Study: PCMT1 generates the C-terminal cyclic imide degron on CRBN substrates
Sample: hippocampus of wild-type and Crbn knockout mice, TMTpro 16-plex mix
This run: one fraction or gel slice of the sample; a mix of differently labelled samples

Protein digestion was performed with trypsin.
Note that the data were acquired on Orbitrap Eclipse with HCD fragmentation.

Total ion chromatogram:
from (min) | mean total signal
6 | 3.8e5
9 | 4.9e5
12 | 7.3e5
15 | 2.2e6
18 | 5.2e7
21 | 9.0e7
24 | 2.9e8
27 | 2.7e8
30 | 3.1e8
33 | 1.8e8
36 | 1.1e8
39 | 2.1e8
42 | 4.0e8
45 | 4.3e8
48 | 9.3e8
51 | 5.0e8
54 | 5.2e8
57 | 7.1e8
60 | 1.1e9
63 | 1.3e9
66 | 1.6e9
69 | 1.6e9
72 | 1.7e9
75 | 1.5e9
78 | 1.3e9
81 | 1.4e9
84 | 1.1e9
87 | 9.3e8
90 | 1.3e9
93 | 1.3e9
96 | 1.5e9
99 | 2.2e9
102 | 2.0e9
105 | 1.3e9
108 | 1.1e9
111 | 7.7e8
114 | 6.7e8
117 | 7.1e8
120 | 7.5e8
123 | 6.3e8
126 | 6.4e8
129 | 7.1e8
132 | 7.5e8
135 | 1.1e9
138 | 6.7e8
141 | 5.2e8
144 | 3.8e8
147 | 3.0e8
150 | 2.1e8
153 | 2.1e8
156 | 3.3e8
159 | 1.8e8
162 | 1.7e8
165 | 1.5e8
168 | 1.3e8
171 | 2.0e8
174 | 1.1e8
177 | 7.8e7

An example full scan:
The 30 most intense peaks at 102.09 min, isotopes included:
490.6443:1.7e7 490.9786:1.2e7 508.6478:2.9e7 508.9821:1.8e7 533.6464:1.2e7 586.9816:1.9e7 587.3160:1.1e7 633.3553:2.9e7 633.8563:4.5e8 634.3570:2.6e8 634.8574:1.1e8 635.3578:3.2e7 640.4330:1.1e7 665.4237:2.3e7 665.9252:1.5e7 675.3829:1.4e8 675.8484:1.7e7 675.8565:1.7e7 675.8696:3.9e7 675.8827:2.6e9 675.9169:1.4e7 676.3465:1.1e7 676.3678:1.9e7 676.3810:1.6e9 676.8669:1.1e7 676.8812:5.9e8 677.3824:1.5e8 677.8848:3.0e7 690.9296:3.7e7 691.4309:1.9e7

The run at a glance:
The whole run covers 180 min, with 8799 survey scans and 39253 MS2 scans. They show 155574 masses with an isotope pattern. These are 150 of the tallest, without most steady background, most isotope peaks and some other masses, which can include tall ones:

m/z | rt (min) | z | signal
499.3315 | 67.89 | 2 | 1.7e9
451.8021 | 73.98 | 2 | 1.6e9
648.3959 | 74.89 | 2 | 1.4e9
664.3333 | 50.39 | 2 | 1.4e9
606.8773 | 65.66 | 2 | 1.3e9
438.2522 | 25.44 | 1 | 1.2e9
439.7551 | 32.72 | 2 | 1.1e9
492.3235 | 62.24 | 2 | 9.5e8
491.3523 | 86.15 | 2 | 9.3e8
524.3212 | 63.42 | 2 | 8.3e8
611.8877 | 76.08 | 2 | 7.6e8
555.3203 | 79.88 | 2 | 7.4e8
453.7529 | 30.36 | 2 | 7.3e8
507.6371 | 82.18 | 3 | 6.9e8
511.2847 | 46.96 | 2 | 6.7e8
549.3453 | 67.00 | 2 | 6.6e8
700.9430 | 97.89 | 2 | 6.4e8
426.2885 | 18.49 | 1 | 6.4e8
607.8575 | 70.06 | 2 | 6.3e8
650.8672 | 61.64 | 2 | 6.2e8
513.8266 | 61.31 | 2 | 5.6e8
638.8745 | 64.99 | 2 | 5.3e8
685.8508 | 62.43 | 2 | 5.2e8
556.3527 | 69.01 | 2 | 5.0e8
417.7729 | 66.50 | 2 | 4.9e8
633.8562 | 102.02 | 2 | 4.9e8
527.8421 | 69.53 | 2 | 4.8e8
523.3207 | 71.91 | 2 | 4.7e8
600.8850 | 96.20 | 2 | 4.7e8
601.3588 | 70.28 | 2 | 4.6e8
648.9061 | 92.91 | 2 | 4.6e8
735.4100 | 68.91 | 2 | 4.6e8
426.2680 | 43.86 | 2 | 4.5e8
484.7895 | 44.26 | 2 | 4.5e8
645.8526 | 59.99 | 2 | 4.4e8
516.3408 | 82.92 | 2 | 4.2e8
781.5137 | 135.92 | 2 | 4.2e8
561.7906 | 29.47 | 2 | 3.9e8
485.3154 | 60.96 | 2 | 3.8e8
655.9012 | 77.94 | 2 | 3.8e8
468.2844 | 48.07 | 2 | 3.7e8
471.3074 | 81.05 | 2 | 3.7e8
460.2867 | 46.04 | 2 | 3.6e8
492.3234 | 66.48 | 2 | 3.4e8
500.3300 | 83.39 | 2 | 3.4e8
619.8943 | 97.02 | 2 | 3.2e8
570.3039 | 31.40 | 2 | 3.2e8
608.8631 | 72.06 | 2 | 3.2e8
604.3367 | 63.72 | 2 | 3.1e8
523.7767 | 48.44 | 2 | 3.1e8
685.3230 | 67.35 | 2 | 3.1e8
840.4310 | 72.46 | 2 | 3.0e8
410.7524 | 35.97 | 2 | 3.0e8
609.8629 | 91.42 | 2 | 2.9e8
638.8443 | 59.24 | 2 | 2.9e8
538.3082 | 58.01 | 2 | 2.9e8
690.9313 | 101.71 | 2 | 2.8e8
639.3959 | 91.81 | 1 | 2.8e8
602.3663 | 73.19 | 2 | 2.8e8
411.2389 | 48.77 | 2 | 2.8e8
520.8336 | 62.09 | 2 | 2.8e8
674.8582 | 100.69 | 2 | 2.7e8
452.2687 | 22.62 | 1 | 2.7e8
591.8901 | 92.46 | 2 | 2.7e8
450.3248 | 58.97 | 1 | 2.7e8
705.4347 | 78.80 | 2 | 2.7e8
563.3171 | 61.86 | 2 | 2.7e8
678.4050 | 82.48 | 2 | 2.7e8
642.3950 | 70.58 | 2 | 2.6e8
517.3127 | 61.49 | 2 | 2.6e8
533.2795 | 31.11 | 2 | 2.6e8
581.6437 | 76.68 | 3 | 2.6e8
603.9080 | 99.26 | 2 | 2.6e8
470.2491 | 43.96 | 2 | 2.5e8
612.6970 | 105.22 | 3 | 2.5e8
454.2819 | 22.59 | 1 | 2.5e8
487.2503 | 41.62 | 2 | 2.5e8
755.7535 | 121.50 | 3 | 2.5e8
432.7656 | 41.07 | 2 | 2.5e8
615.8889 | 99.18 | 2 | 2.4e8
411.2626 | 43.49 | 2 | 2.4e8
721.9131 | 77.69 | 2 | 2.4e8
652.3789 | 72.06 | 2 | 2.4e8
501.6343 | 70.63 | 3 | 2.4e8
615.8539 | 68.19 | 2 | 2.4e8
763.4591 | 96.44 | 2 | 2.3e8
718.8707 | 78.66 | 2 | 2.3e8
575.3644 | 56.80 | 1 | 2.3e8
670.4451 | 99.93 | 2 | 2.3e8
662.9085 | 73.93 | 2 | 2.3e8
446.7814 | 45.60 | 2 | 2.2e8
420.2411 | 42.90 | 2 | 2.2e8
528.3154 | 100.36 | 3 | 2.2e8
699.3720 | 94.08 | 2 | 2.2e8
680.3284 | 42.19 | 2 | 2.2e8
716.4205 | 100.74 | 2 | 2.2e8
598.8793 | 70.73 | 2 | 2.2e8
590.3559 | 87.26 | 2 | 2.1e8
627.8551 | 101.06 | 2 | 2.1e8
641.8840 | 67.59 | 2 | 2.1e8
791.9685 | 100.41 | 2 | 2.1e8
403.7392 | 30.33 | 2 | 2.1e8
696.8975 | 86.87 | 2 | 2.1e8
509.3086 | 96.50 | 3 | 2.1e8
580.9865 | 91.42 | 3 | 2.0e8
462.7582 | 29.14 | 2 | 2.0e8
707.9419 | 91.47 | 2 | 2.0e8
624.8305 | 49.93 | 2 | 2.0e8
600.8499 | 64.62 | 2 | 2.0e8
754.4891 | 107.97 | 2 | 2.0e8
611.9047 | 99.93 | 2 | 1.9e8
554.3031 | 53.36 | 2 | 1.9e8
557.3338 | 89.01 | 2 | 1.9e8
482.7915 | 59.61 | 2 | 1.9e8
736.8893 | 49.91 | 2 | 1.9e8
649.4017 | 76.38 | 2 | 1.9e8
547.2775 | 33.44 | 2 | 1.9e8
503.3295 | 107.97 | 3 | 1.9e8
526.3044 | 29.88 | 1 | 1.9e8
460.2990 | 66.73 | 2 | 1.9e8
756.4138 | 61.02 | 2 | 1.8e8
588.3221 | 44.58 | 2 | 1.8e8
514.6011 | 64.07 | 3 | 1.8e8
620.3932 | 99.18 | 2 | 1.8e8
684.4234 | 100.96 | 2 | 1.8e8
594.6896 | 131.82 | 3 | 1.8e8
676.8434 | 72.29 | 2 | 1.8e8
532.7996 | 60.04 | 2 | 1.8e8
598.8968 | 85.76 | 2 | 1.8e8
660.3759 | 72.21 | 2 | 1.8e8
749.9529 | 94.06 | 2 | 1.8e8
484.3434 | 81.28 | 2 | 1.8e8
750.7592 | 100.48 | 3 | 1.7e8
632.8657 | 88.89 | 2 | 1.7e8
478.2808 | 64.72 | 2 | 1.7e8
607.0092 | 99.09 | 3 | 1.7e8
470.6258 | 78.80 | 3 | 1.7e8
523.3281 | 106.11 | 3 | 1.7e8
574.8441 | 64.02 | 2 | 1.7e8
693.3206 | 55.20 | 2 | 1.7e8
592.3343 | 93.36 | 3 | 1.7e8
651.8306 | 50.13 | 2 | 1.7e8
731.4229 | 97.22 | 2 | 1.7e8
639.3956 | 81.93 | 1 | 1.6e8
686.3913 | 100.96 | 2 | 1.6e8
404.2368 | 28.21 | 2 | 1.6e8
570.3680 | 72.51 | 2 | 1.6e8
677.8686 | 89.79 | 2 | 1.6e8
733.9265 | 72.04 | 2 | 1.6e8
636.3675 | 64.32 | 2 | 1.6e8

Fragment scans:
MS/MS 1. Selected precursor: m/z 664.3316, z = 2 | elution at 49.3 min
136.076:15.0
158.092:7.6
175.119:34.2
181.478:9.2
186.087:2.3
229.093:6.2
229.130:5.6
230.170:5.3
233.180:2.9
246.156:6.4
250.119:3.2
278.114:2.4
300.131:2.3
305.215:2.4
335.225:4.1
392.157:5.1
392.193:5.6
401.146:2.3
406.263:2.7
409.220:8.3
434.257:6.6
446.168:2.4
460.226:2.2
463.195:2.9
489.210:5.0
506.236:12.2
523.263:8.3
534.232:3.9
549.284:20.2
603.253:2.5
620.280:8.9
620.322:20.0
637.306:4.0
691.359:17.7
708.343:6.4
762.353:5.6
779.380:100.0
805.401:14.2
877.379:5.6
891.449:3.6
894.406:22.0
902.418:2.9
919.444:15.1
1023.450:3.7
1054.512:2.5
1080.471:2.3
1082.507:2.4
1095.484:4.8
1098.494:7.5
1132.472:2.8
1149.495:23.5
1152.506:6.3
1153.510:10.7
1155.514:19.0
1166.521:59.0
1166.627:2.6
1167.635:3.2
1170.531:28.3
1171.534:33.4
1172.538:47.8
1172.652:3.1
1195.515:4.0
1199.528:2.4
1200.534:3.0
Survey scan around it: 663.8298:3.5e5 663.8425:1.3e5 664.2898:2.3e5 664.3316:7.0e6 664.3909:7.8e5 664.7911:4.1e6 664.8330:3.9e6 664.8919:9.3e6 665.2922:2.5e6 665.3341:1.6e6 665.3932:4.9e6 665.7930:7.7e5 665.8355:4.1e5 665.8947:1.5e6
Proposed sequence: (+304.21)-EDAANNYAR
Confidence: 0.99
From: Tubulin alpha-1A chain (Tuba1a, P68369) (or a close relative)
Ions assigned: 136.08 is Imm-Y, 158.09 is y1-NH3, 175.12 is y1, 186.09 is internal AN, 229.09 is internal NN, 229.13 is y2-NH3, 246.16 is y2, 250.12 is internal NY-CO, 278.11 is internal NY, 300.13 is internal ANN, 305.22 is whole tag, 392.16 is internal NNY, 392.19 is y3-NH3, 406.26 is a1, 409.22 is y3, 434.26 is b1, 463.20 is internal ANNY, 506.24 is y4-NH3, 523.26 is y4, 549.28 is b2, 620.28 is y5-NH3, 620.32 is b3, 637.31 is y5, 691.36 is b4, 708.34 is y6, 762.35 is y7-NH3, 779.38 is y7, 805.40 is b5, 877.38 is y8-NH3, 891.45 is a6, 894.41 is y8, 902.42 is b6-NH3, 919.44 is b6, 1054.51 is a7, 1082.51 is b7

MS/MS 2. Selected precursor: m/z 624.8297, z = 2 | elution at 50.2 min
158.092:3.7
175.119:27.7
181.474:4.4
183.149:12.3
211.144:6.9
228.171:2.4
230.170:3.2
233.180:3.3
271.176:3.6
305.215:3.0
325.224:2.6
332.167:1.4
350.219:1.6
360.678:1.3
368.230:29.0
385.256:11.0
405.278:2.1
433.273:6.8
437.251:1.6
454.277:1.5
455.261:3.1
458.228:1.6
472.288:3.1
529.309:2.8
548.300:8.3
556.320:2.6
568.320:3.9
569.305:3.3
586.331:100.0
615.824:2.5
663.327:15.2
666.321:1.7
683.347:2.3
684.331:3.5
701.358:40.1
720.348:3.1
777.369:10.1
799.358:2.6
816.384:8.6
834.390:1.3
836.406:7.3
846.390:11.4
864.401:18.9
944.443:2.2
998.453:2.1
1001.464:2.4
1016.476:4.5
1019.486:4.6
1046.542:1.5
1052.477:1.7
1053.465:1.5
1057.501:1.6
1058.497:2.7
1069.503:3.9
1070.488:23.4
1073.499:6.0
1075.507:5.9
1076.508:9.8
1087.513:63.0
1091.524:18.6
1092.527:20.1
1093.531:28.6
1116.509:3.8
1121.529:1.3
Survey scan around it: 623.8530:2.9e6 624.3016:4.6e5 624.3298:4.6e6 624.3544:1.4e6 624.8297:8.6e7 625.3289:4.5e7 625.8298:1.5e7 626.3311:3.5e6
Proposed sequence: (+304.21)-QDDGGSPIR
Confidence: 0.99
From: Neural cell adhesion molecule 1 (Ncam1, P13595)
Ions assigned: 158.09 is y1-NH3, 175.12 is y1, 183.15 is internal PI-CO, 211.14 is internal PI, 271.18 is y2-NH3, 305.22 is whole tag, 368.23 is y3-NH3, 385.26 is y3, 405.28 is a1, 433.27 is b1, 454.28 is y4-H2O, 455.26 is y4-NH3, 472.29 is y4, 529.31 is y5, 548.30 is b2, 568.32 is y6-H2O, 569.31 is y6-NH3, 586.33 is y6, 615.82 is parent-H2O++, 663.33 is b3, 683.35 is y7-H2O, 684.33 is y7-NH3, 701.36 is y7, 720.35 is b4, 777.37 is b5, 799.36 is y8-NH3, 816.38 is y8, 836.41 is a6, 846.39 is b6-H2O, 864.40 is b6

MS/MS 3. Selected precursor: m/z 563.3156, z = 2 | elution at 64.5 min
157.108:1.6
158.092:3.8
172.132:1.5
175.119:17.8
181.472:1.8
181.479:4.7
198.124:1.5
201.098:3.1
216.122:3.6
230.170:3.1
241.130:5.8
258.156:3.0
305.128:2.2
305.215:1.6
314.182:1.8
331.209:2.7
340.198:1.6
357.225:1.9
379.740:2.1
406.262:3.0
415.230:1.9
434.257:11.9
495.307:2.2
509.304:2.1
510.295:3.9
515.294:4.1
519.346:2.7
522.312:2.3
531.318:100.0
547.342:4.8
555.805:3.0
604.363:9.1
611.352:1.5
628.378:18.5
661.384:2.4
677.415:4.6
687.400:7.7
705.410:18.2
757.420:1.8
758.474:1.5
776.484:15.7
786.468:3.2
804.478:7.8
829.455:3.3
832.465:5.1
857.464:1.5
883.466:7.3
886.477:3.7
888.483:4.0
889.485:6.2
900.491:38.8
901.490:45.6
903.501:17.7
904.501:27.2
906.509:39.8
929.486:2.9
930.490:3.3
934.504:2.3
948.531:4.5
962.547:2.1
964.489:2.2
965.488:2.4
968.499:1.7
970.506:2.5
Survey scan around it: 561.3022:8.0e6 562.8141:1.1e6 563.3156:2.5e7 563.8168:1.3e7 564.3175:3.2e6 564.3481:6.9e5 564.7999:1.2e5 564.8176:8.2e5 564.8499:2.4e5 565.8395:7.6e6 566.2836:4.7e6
Proposed sequence: (+304.21)-ELGTVM(+15.99)R
Confidence: 0.99
From: Calmodulin-1 (Calm1, P0DP26) (or a close relative)
Ions assigned: 157.11 is y1-H2O, 158.09 is y1-NH3, 175.12 is y1, 258.16 is y2-CH4SO, 305.13 is y2-NH3, 305.22 is whole tag, 357.23 is y3-CH4SO, 406.26 is a1, 434.26 is b1, 515.29 is y5-CH4SO, 519.35 is a2, 531.32 is parent-CH4SO++, 547.34 is b2, 604.36 is b3, 628.38 is y6-CH4SO, 677.42 is a4, 687.40 is b4-H2O, 705.41 is b4, 776.48 is a5, 786.47 is b5-H2O, 804.48 is b5

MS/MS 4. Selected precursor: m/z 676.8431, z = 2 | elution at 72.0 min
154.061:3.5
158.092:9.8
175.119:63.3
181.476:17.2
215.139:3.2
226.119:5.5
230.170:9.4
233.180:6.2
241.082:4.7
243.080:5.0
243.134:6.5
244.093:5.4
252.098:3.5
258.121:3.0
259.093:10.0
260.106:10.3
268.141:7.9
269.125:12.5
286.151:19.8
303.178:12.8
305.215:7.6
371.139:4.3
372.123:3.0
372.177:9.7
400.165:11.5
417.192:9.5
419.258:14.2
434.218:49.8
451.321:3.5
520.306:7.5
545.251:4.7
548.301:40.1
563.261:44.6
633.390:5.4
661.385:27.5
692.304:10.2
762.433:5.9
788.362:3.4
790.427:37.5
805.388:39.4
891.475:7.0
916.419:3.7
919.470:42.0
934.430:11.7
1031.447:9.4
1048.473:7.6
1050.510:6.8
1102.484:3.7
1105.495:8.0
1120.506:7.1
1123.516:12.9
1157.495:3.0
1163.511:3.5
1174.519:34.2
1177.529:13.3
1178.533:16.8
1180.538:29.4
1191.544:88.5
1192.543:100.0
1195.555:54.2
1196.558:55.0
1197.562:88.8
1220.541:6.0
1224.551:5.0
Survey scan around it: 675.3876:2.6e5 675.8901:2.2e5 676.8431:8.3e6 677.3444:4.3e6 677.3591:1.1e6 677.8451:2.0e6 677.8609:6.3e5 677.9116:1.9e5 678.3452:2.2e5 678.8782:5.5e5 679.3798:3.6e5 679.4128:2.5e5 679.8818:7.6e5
Proposed sequence: (+304.21)-NELEEMQR
Confidence: 0.99
From: Synaptosomal-associated protein 25 (Snap25, P60879)
Ions assigned: 158.09 is y1-NH3, 175.12 is y1, 286.15 is y2-NH3, 303.18 is y2, 305.22 is whole tag, 372.18 is internal ELE, 417.19 is y3-NH3, 419.26 is b1, 434.22 is y3, 520.31 is a2, 545.25 is y4-H2O, 548.30 is b2, 563.26 is y4, 633.39 is a3, 661.39 is b3, 692.30 is y5, 762.43 is a4, 788.36 is y6-NH3, 790.43 is b4, 805.39 is y6, 891.48 is a5, 916.42 is y7-H2O, 919.47 is b5, 934.43 is y7, 1050.51 is b6

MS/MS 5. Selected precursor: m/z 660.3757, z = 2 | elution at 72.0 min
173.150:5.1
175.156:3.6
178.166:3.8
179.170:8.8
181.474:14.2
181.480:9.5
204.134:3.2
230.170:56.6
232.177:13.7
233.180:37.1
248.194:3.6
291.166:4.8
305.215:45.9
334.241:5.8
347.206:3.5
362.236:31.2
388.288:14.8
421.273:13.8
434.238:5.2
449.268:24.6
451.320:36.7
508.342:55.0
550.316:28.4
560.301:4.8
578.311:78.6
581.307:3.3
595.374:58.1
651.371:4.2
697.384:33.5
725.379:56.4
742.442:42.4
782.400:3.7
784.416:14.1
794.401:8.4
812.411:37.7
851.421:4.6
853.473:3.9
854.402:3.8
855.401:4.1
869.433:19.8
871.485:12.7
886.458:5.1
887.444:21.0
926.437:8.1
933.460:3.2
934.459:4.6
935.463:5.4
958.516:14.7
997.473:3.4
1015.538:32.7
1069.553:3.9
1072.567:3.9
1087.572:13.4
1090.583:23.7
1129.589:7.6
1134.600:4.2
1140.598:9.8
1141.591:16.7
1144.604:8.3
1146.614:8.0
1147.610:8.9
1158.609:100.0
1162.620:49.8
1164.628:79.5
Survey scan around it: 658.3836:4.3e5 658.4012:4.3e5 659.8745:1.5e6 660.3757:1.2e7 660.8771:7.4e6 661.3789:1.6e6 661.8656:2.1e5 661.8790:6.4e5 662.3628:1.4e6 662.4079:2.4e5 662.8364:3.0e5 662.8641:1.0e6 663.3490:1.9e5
Proposed sequence: (+304.21)-GSEFSGK(+304.21)
Confidence: 0.99
From: Receptor-type tyrosine-protein phosphatase zeta (Ptprz1, B9EKR1)
Ions assigned: 305.22 is whole tag, 334.24 is a1, 362.24 is b1, 421.27 is a2, 449.27 is b2, 451.32 is y1, 508.34 is y2, 550.32 is a3, 560.30 is b3-H2O, 578.31 is b3, 595.37 is y3, 651.37 is parent-H2O++, 697.38 is a4, 725.38 is b4, 742.44 is y4, 784.42 is a5, 794.40 is b5-H2O, 812.41 is b5, 851.42 is b6-H2O, 853.47 is y5-H2O, 869.43 is b6, 871.49 is y5, 958.52 is y6

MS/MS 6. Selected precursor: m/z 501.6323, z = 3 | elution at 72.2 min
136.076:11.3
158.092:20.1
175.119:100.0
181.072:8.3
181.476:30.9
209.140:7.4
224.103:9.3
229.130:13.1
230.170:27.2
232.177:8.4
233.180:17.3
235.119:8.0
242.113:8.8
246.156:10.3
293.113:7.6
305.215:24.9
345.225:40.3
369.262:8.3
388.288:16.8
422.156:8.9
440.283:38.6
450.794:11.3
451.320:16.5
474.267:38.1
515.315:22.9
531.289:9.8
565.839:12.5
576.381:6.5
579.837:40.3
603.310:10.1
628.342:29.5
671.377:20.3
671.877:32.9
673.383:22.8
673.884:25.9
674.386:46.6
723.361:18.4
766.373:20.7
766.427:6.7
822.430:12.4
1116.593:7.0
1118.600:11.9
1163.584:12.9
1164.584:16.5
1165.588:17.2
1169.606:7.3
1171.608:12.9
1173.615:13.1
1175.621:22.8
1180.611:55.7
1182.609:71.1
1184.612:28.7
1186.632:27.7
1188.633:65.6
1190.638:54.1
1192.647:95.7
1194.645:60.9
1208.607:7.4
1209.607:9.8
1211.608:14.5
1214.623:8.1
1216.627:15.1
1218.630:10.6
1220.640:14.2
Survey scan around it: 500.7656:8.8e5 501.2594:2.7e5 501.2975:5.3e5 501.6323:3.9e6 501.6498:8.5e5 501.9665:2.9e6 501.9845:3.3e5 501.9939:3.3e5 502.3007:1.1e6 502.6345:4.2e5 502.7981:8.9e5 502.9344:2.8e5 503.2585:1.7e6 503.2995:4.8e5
Proposed sequence: (+304.21)-K(+304.21)YEEVAR
Confidence: 0.99
From: Isoform 2 of Tropomyosin alpha-3 chain (Tpm3, P21107-2) (or a close relative)
Ions assigned: 136.08 is Imm-Y, 158.09 is y1-NH3, 175.12 is y1, 229.13 is y2-NH3, 246.16 is y2, 305.22 is whole tag, 345.23 is y3, 369.26 is b1++, 422.16 is internal YEE, 450.79 is b2++, 474.27 is y4, 515.32 is b3++, 579.84 is b4++, 603.31 is y5, 766.37 is y6

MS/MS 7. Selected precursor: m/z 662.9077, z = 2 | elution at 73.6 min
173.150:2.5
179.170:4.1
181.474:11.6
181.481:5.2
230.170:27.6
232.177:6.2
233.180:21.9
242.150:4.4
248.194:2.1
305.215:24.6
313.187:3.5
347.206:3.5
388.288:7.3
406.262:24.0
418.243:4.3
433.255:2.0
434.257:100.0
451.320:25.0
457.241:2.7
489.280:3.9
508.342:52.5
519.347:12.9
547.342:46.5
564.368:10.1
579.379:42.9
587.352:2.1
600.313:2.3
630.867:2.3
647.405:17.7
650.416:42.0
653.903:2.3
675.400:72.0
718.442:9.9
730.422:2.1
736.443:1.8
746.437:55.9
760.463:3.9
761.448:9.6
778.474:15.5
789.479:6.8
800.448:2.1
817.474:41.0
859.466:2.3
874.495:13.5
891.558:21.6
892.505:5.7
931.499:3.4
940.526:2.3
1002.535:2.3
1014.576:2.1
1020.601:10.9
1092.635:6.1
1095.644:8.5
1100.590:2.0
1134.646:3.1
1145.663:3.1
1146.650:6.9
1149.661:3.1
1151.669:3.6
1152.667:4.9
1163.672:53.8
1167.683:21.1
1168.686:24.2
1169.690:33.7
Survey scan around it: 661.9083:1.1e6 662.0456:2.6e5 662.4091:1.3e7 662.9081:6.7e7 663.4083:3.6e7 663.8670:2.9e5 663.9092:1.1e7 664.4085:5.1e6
Proposed sequence: (+304.21)-ELQAAGK(+304.21)
Confidence: 0.99
From: Glucose-6-phosphate isomerase (Gpi, P06745)
Ions assigned: 242.15 is internal LQ, 305.22 is whole tag, 313.19 is internal LQA, 406.26 is a1, 434.26 is b1, 451.32 is y1, 508.34 is y2, 519.35 is a2, 547.34 is b2, 579.38 is y3, 647.41 is a3, 650.42 is y4, 653.90 is parent-H2O++, 675.40 is b3, 718.44 is a4, 746.44 is b4, 761.45 is y5-NH3, 778.47 is y5, 789.48 is a5, 800.45 is b5-NH3, 817.47 is b5, 874.50 is b6, 891.56 is y6

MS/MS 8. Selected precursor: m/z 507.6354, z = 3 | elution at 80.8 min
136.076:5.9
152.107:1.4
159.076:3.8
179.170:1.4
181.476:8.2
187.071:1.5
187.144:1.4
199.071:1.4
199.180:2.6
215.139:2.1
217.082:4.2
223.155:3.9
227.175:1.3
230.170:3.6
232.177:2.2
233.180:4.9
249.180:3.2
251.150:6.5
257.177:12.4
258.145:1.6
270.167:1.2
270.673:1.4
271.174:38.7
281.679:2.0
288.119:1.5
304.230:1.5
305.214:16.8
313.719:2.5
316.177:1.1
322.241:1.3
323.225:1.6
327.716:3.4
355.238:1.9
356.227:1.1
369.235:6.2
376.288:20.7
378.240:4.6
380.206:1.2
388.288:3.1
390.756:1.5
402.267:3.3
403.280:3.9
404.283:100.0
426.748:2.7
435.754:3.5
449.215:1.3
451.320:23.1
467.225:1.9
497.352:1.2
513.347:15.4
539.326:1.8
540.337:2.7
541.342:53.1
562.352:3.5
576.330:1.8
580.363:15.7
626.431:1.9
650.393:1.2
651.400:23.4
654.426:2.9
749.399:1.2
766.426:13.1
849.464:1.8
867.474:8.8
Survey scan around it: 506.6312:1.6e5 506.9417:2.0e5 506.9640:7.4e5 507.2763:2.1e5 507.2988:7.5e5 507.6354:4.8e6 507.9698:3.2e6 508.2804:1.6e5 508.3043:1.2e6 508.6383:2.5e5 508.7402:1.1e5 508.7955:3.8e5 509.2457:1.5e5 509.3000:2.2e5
Proposed sequence: (+304.21)-VHLTDAEK(+304.21)
Confidence: 0.99
From: Hemoglobin subunit beta-1 (Hbb-b1, P02088) (or a close relative)
Ions assigned: 159.08 is internal DA-CO, 187.07 is internal DA, 187.14 is internal LT-CO, 199.07 is internal TD-H2O, 215.14 is internal LT, 217.08 is internal TD, 223.16 is internal HL-CO, 251.15 is internal HL, 271.17 is b2++, 281.68 is y2-H2O++, 288.12 is internal TDA, 305.21 is whole tag, 327.72 is b3++, 369.24 is b4-H2O++, 376.29 is a1, 378.24 is b4++, 404.28 is b1, 426.75 is b5-H2O++, 435.75 is b5++, 451.32 is y1, 467.23 is internal HLTD, 513.35 is a2, 541.34 is b2, 562.35 is y2-H2O, 580.36 is y2, 626.43 is a3, 651.40 is y3, 654.43 is b3, 749.40 is y4-NH3, 766.43 is y4, 849.46 is y5-H2O, 867.47 is y5

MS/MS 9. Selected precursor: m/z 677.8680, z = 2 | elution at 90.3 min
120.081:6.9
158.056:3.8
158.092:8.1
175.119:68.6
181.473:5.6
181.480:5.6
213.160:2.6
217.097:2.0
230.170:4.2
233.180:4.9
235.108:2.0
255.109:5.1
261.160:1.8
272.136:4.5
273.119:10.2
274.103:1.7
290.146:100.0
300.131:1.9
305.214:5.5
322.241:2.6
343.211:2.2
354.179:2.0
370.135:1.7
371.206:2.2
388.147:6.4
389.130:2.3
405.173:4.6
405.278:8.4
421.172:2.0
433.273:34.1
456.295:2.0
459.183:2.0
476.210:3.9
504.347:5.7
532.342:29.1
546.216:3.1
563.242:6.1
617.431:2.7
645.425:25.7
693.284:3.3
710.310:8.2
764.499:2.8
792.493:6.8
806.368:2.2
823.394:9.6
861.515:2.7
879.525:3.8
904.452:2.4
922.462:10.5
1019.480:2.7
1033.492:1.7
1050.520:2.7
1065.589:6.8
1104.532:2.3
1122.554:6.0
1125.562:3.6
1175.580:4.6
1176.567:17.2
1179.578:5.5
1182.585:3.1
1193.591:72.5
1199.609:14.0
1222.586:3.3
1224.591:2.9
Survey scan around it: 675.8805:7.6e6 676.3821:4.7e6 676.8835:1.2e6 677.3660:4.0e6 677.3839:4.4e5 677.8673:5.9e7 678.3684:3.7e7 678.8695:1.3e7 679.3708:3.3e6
Proposed sequence: (+304.21)-QVLFSADDR
Confidence: 0.99
From: Fructose-bisphosphate aldolase C (Aldoc, P05063)
Ions assigned: 120.08 is Imm-F, 158.09 is y1-NH3, 175.12 is y1, 213.16 is internal VL, 217.10 is internal FS-H2O, 235.11 is internal FS, 261.16 is internal LF, 272.14 is y2-H2O, 273.12 is y2-NH3, 274.10 is internal SAD, 290.15 is y2, 305.21 is whole tag, 388.15 is y3-NH3, 389.13 is internal SADD, 405.17 is y3, 405.28 is a1, 421.17 is internal FSAD, 433.27 is b1, 459.18 is y4-NH3, 476.21 is y4, 504.35 is a2, 532.34 is b2, 546.22 is y5-NH3, 563.24 is y5, 617.43 is a3, 645.43 is b3, 693.28 is y6-NH3, 710.31 is y6, 764.50 is a4, 792.49 is b4, 806.37 is y7-NH3, 823.39 is y7, 861.52 is b5-H2O, 879.53 is b5, 904.45 is y8-H2O, 922.46 is y8, 1065.59 is b7

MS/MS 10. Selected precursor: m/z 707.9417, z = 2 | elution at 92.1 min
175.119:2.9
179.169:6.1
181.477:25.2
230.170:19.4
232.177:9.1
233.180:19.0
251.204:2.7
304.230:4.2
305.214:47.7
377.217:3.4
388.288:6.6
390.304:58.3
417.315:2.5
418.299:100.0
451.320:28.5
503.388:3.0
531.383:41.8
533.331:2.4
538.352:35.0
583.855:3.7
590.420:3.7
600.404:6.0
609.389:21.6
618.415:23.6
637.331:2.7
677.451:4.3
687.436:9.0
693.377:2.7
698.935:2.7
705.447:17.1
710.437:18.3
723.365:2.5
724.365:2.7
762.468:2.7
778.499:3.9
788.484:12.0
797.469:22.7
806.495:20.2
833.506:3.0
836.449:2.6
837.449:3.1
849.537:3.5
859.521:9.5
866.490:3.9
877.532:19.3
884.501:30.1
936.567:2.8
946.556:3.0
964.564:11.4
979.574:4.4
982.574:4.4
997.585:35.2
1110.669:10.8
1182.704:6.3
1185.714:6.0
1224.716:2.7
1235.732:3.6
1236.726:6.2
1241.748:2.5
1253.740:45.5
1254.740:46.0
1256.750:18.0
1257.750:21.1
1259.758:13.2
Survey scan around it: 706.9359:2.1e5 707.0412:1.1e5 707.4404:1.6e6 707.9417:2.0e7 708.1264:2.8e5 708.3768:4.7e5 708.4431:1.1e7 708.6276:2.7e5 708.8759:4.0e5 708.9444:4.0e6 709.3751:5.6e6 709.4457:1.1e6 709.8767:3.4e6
Proposed sequence: (+304.21)-ILSSTASK(+304.21)
Confidence: 0.99
From: Alpha-internexin (Ina, P46660)
Ions assigned: 305.21 is whole tag, 390.30 is a1, 418.30 is b1, 451.32 is y1, 503.39 is a2, 531.38 is b2, 538.35 is y2, 590.42 is a3, 600.40 is b3-H2O, 609.39 is y3, 618.42 is b3, 677.45 is a4, 687.44 is b4-H2O, 698.94 is parent-H2O++, 705.45 is b4, 710.44 is y4, 778.50 is a5, 788.48 is b5-H2O, 797.47 is y5, 806.50 is b5, 849.54 is a6, 859.52 is b6-H2O, 866.49 is y6-H2O, 877.53 is b6, 884.50 is y6, 936.57 is a7, 946.56 is b7-H2O, 964.56 is b7, 979.57 is y7-H2O, 997.59 is y7

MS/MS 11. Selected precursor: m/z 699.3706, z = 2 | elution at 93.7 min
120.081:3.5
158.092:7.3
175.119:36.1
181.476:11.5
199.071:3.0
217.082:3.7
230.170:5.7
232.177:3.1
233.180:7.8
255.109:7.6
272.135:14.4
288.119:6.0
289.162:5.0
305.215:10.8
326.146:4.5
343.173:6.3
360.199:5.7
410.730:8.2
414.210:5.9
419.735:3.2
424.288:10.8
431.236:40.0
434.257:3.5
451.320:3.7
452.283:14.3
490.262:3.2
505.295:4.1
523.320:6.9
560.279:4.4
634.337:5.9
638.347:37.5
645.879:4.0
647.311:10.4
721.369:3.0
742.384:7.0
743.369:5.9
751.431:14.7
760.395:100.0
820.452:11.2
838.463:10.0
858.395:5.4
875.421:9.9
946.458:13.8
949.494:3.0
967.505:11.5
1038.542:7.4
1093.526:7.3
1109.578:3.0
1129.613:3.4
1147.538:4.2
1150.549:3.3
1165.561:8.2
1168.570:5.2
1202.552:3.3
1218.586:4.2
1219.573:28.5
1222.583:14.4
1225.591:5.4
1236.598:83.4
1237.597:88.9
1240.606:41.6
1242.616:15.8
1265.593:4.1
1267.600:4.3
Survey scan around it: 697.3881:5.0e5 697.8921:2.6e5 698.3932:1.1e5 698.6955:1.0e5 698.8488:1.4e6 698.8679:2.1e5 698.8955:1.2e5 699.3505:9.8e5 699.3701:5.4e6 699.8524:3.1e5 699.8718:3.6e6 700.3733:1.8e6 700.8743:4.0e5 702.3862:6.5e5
Proposed sequence: (+304.21)-FADLSEAANR
Confidence: 0.99
From: Vimentin (Vim, P20152)
Ions assigned: 120.08 is Imm-F, 158.09 is y1-NH3, 175.12 is y1, 199.07 is internal SE-H2O, 217.08 is internal SE, 272.14 is y2-NH3, 288.12 is internal SEA, 289.16 is y2, 305.22 is whole tag, 343.17 is y3-NH3, 360.20 is y3, 414.21 is y4-NH3, 424.29 is a1, 431.24 is y4, 452.28 is b1, 523.32 is b2, 560.28 is y5, 638.35 is b3, 647.31 is y6, 742.38 is y7-H2O, 743.37 is y7-NH3, 751.43 is b4, 760.40 is y7, 820.45 is b5-H2O, 838.46 is b5, 858.40 is y8-NH3, 875.42 is y8, 946.46 is y9, 949.49 is b6-H2O, 967.51 is b6, 1038.54 is b7, 1109.58 is b8

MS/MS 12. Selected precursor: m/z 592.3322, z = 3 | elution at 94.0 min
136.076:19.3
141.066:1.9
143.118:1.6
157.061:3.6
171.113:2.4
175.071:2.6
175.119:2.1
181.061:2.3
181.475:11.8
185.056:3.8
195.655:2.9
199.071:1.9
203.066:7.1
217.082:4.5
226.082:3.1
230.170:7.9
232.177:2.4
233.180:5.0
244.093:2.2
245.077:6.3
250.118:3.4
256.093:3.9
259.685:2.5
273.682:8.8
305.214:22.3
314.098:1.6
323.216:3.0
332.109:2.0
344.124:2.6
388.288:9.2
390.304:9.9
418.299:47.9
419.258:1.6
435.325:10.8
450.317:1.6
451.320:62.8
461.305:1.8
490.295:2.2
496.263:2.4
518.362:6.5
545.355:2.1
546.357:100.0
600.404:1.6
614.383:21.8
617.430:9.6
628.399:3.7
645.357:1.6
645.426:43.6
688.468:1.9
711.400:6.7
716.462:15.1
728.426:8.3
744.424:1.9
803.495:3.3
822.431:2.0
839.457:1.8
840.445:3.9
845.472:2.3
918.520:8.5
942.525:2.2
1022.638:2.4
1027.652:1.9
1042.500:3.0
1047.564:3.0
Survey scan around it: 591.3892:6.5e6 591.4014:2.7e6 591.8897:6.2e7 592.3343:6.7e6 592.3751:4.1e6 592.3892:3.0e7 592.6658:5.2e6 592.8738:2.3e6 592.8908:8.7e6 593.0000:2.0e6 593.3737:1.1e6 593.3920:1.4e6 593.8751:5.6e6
Proposed sequence: (+304.21)-LQVASDENYK(+304.21)
Confidence: 0.99
From: Spectrin alpha chain, non-erythrocytic 1 (Sptan1, P16546)
Ions assigned: 136.08 is Imm-Y, 143.12 is internal VA-CO, 171.11 is internal VA, 175.07 is internal SD-CO, 185.06 is internal SD-H2O, 203.07 is internal SD, 217.08 is internal DE-CO, 226.08 is internal EN-H2O, 244.09 is internal EN, 245.08 is internal DE, 305.21 is whole tag, 314.10 is internal SDE-H2O, 332.11 is internal SDE, 390.30 is a1, 418.30 is b1, 451.32 is y1, 518.36 is a2, 546.36 is b2, 614.38 is y2, 617.43 is a3, 628.40 is b3-NH3, 645.43 is b3, 688.47 is a4, 711.40 is y3-NH3, 716.46 is b4, 728.43 is y3, 803.50 is b5, 839.46 is y4-H2O, 840.45 is y4-NH3, 918.52 is b6, 1042.50 is y6-NH3, 1047.56 is b7

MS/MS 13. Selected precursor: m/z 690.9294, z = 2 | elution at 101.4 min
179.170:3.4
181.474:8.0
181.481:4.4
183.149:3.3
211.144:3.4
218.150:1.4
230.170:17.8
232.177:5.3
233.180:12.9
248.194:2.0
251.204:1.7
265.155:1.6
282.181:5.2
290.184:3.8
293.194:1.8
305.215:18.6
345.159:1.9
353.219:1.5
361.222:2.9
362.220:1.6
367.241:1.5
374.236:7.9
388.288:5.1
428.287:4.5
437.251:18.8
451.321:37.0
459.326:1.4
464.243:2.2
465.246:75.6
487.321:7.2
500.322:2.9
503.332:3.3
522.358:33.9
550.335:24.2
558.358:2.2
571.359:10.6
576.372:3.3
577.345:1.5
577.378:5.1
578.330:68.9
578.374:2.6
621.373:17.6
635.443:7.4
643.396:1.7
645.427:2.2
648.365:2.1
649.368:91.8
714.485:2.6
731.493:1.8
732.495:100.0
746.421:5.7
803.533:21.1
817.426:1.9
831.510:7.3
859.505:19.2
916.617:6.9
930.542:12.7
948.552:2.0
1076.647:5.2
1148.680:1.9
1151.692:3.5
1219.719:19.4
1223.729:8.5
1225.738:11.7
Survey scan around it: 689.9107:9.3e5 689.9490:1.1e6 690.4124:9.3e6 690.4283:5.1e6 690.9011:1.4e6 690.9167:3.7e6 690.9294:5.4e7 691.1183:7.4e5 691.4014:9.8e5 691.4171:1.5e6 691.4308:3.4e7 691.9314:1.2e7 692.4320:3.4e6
Proposed sequence: (+304.21)-C(+57.02)LAPLAK(+304.21)
Confidence: 0.99
From: Glyceraldehyde-3-phosphate dehydrogenase (Gapdh, P16858) (or a close relative)
Ions assigned: 183.15 is internal PL-CO, 211.14 is internal PL, 282.18 is internal LAP, 305.22 is whole tag, 353.22 is internal APLA, 437.25 is a1, 451.32 is y1, 465.25 is b1, 522.36 is y2, 550.34 is a2, 578.33 is b2, 621.37 is a3, 635.44 is y3, 649.37 is b3, 714.49 is y4-H2O, 732.50 is y4, 746.42 is b4, 803.53 is y5, 831.51 is a5, 859.51 is b5, 916.62 is y6, 930.54 is b6

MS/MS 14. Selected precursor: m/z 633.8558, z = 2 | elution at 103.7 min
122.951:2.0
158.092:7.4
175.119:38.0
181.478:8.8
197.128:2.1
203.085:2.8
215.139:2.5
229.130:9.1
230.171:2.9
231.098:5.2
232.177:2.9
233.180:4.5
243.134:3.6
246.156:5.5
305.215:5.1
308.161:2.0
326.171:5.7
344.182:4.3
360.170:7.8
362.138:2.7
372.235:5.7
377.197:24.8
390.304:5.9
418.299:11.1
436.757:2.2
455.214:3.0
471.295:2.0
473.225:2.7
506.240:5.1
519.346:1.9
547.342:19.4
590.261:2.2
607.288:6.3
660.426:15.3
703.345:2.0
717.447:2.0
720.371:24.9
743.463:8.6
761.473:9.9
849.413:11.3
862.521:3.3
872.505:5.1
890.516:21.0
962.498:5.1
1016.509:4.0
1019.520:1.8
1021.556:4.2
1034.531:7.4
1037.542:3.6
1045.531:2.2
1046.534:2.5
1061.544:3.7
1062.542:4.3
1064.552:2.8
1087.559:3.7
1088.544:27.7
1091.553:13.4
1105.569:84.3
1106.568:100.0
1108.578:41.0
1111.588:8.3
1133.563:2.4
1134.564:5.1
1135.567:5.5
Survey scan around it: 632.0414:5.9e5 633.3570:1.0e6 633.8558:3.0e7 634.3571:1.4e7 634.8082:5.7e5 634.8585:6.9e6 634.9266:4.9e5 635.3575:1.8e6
Proposed sequence: (+304.21)-LELTEMAR
Confidence: 0.99
From: Calbindin (Calb1, P12658)
Ions assigned: 158.09 is y1-NH3, 175.12 is y1, 229.13 is y2-NH3, 246.16 is y2, 305.22 is whole tag, 326.17 is internal ELT-H2O, 344.18 is internal ELT, 360.17 is y3-NH3, 362.14 is internal TEM, 377.20 is y3, 390.30 is a1, 418.30 is b1, 473.23 is internal ELTE, 506.24 is y4, 519.35 is a2, 547.34 is b2, 590.26 is y5-NH3, 607.29 is y5, 660.43 is b3, 703.35 is y6-NH3, 720.37 is y6, 743.46 is b4-H2O, 761.47 is b4, 849.41 is y7, 862.52 is a5, 872.51 is b5-H2O, 890.52 is b5, 1021.56 is b6

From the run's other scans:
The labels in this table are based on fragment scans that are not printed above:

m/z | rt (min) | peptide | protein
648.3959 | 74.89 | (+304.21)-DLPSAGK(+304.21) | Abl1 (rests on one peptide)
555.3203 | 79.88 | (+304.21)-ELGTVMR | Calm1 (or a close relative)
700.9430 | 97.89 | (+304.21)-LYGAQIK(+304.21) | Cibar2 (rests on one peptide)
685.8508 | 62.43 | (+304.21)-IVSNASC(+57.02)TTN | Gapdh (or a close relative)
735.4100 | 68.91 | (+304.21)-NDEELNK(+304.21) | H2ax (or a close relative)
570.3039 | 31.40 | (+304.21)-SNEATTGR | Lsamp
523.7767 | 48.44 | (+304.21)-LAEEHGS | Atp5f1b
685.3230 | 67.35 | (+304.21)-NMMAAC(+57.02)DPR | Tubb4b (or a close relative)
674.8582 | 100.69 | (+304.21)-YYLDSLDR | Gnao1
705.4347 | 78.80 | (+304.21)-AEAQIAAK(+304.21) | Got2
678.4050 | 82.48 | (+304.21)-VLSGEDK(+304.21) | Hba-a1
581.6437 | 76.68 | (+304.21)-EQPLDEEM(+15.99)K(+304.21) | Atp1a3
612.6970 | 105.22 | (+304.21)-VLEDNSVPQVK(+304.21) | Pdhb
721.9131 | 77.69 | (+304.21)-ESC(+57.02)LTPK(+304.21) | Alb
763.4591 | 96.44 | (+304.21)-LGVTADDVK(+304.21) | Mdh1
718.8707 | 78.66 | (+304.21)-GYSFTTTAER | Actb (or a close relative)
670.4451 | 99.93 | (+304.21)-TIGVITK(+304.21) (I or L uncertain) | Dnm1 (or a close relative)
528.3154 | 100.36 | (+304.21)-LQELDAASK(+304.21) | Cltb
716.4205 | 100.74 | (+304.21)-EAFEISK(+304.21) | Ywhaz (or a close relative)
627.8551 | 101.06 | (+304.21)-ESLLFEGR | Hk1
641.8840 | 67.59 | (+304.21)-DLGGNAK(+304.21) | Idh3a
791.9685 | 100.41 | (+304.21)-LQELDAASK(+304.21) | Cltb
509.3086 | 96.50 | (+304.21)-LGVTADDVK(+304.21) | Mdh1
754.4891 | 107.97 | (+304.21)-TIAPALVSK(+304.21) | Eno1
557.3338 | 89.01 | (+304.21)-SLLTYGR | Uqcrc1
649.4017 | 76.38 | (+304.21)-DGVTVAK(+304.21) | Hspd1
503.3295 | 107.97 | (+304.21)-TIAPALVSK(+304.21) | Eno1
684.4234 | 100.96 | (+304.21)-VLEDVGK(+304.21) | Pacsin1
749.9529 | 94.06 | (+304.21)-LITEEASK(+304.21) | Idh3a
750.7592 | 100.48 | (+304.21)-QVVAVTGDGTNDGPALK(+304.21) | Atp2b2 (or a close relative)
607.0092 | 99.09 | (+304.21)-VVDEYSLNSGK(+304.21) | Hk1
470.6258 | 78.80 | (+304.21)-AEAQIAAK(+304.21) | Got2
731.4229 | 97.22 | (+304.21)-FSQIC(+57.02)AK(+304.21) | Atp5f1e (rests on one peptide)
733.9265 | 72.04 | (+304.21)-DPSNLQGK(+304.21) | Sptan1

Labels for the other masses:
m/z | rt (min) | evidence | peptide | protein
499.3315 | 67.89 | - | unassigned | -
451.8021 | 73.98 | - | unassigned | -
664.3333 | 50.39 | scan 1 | (+304.21)-EDAANNYAR | Tuba1a (or a close relative)
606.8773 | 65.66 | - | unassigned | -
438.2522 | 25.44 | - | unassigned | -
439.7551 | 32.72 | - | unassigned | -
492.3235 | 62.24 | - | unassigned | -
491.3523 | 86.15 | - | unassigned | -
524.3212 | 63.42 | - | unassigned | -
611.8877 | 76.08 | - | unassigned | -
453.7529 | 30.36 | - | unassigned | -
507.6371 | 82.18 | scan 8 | (+304.21)-VHLTDAEK(+304.21) | Hbb-b1 (or a close relative)
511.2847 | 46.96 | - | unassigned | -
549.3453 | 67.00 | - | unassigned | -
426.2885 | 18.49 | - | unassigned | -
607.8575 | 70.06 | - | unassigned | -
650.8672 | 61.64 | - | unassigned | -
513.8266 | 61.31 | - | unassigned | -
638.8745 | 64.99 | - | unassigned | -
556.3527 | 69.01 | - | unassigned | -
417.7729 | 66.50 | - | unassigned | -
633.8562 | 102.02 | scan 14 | (+304.21)-LELTEMAR | Calb1
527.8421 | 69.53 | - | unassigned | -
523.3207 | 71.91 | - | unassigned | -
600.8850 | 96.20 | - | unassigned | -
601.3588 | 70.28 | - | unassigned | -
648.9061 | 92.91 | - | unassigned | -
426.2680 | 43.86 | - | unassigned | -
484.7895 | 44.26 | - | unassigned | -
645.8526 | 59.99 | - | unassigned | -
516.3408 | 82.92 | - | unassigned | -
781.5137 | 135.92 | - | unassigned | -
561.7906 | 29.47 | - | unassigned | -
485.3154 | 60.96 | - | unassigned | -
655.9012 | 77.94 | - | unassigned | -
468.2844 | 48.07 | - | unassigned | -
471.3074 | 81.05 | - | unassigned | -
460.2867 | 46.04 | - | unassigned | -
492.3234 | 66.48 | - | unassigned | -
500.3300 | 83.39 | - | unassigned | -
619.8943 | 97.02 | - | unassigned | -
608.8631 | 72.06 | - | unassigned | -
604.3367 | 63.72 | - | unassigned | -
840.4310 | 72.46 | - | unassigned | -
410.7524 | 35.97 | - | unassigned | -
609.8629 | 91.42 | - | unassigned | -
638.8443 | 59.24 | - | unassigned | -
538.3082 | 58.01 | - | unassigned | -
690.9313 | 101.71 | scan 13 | (+304.21)-C(+57.02)LAPLAK(+304.21) | Gapdh (or a close relative)
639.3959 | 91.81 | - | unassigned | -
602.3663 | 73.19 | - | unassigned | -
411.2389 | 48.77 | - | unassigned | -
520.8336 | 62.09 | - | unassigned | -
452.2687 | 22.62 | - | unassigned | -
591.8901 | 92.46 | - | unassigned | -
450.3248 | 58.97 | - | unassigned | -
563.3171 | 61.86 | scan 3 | (+304.21)-ELGTVM(+15.99)R | Calm1 (or a close relative)
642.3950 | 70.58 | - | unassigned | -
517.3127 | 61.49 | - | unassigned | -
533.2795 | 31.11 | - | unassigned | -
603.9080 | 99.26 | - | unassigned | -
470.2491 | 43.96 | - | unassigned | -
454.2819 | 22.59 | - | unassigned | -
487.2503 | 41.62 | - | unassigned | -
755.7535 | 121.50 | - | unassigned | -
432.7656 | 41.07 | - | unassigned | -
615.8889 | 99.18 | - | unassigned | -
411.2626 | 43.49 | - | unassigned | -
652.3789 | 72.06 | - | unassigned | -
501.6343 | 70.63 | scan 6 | (+304.21)-K(+304.21)YEEVAR | Tpm3 (or a close relative)
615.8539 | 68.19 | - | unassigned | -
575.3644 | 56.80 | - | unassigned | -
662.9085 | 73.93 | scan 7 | (+304.21)-ELQAAGK(+304.21) | Gpi
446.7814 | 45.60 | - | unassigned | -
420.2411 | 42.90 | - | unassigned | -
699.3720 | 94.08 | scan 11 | (+304.21)-FADLSEAANR | Vim
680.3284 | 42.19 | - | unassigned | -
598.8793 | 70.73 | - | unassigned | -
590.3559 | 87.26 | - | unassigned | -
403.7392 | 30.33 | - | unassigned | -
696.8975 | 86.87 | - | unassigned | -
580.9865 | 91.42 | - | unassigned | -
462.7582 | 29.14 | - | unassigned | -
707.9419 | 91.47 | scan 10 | (+304.21)-ILSSTASK(+304.21) | Ina
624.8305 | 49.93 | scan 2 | (+304.21)-QDDGGSPIR | Ncam1
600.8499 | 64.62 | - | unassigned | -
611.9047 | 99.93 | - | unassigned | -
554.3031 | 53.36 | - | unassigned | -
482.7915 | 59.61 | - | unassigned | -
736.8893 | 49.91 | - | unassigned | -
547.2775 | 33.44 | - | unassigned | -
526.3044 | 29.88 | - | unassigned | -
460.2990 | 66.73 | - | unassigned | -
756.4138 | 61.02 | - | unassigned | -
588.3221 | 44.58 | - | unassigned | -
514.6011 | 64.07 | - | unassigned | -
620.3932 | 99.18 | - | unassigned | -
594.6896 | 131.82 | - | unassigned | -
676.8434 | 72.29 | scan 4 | (+304.21)-NELEEMQR | Snap25
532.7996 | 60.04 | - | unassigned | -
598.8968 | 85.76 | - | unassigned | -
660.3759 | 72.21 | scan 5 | (+304.21)-GSEFSGK(+304.21) | Ptprz1
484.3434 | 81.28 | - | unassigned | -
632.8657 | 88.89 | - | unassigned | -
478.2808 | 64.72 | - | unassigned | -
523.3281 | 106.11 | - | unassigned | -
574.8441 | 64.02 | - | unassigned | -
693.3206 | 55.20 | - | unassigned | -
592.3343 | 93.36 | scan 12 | (+304.21)-LQVASDENYK(+304.21) | Sptan1
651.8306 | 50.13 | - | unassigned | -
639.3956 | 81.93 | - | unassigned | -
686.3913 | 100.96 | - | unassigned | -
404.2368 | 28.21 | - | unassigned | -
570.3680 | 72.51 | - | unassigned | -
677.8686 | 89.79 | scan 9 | (+304.21)-QVLFSADDR | Aldoc
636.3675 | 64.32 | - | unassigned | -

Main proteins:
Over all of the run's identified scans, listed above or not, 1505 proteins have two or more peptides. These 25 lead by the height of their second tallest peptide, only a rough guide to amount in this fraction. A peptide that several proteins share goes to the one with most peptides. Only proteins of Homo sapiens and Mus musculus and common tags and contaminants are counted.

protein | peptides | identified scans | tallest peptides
Glyceraldehyde-3-phosphate dehydrogenase (Gapdh, P16858) | 17 | 37 | 5.2e8 2.8e8 1.5e8
Isocitrate dehydrogenase [NAD] subunit alpha, mitochondrial (Idh3a, Q9D6R2) | 2 | 8 | 2.1e8 1.8e8
Hexokinase-1 (Hk1, P17710) | 10 | 39 | 2.1e8 1.7e8 8.4e7
Calmodulin-1 (Calm1, P0DP26) | 11 | 186 | 7.4e8 1.6e8 8.8e7
Spectrin alpha chain, non-erythrocytic 1 (Sptan1, P16546) | 40 | 160 | 1.7e8 1.6e8 1.4e8
Fructose-bisphosphate aldolase C (Aldoc, P05063) | 15 | 27 | 1.7e8 1.6e8 3.2e7
Actin, cytoplasmic 1 (Actb, P60710) (or a close relative) | 23 | 53 | 2.3e8 1.4e8 3.4e7
Clathrin heavy chain 1 (Cltc, Q68FD5) | 21 | 49 | 1.3e8 1.3e8 9.5e7
Albumin (Alb, P07724) | 14 | 37 | 2.4e8 1.3e8 1.1e8
Pyruvate dehydrogenase E1 component subunit beta, mitochondrial (Pdhb, Q9D051) | 5 | 31 | 2.5e8 1.2e8 1.4e6
Sodium/potassium-transporting ATPase subunit alpha-3 (Atp1a3, Q6PIC6) | 20 | 87 | 2.6e8 1.1e8 1.1e8
60 kDa heat shock protein, mitochondrial (Hspd1, P63038) | 9 | 22 | 1.9e8 1.1e8 3.6e6
Neuromodulin (Gap43, P06837) | 4 | 8 | 1.3e8 1.1e8 5.6e6
Aspartate aminotransferase, cytoplasmic (Got1, P05201) | 8 | 27 | 1.4e8 9.3e7 7.2e6
Malate dehydrogenase, cytoplasmic (Mdh1, P14152) | 11 | 27 | 2.3e8 9.2e7 2.2e7
Cofilin-1 (Cfl1, P18760) | 4 | 34 | 1.1e8 8.9e7 4.0e7
Plasma membrane calcium-transporting ATPase 2 (Atp2b2, Q9R0K7) | 11 | 15 | 1.7e8 8.6e7 2.2e7
ATP synthase F(1) complex subunit alpha, mitochondrial (Atp5f1a, Q03265) | 14 | 104 | 1.2e8 8.4e7 7.6e7
Pyruvate kinase PKM (Pkm, P52480) | 16 | 58 | 1.0e8 8.4e7 2.3e7
Alpha-internexin (Ina, P46660) | 21 | 41 | 2.0e8 8.2e7 4.3e7
Isoform 2 of Tropomyosin alpha-3 chain (Tpm3, P21107-2) (or a close relative) | 10 | 33 | 2.4e8 8.2e7 7.5e6
Creatine kinase B-type (Ckb, Q04447) | 22 | 126 | 8.6e7 8.1e7 8.0e7
Histone H2AX (H2ax, P27661) | 5 | 11 | 4.6e8 8.1e7 4.5e7
L-lactate dehydrogenase B chain (Ldhb, P16125) | 9 | 23 | 8.6e7 8.0e7 5.2e7
Dynamin-1 (Dnm1, P39053) | 10 | 31 | 2.3e8 7.4e7 2.7e7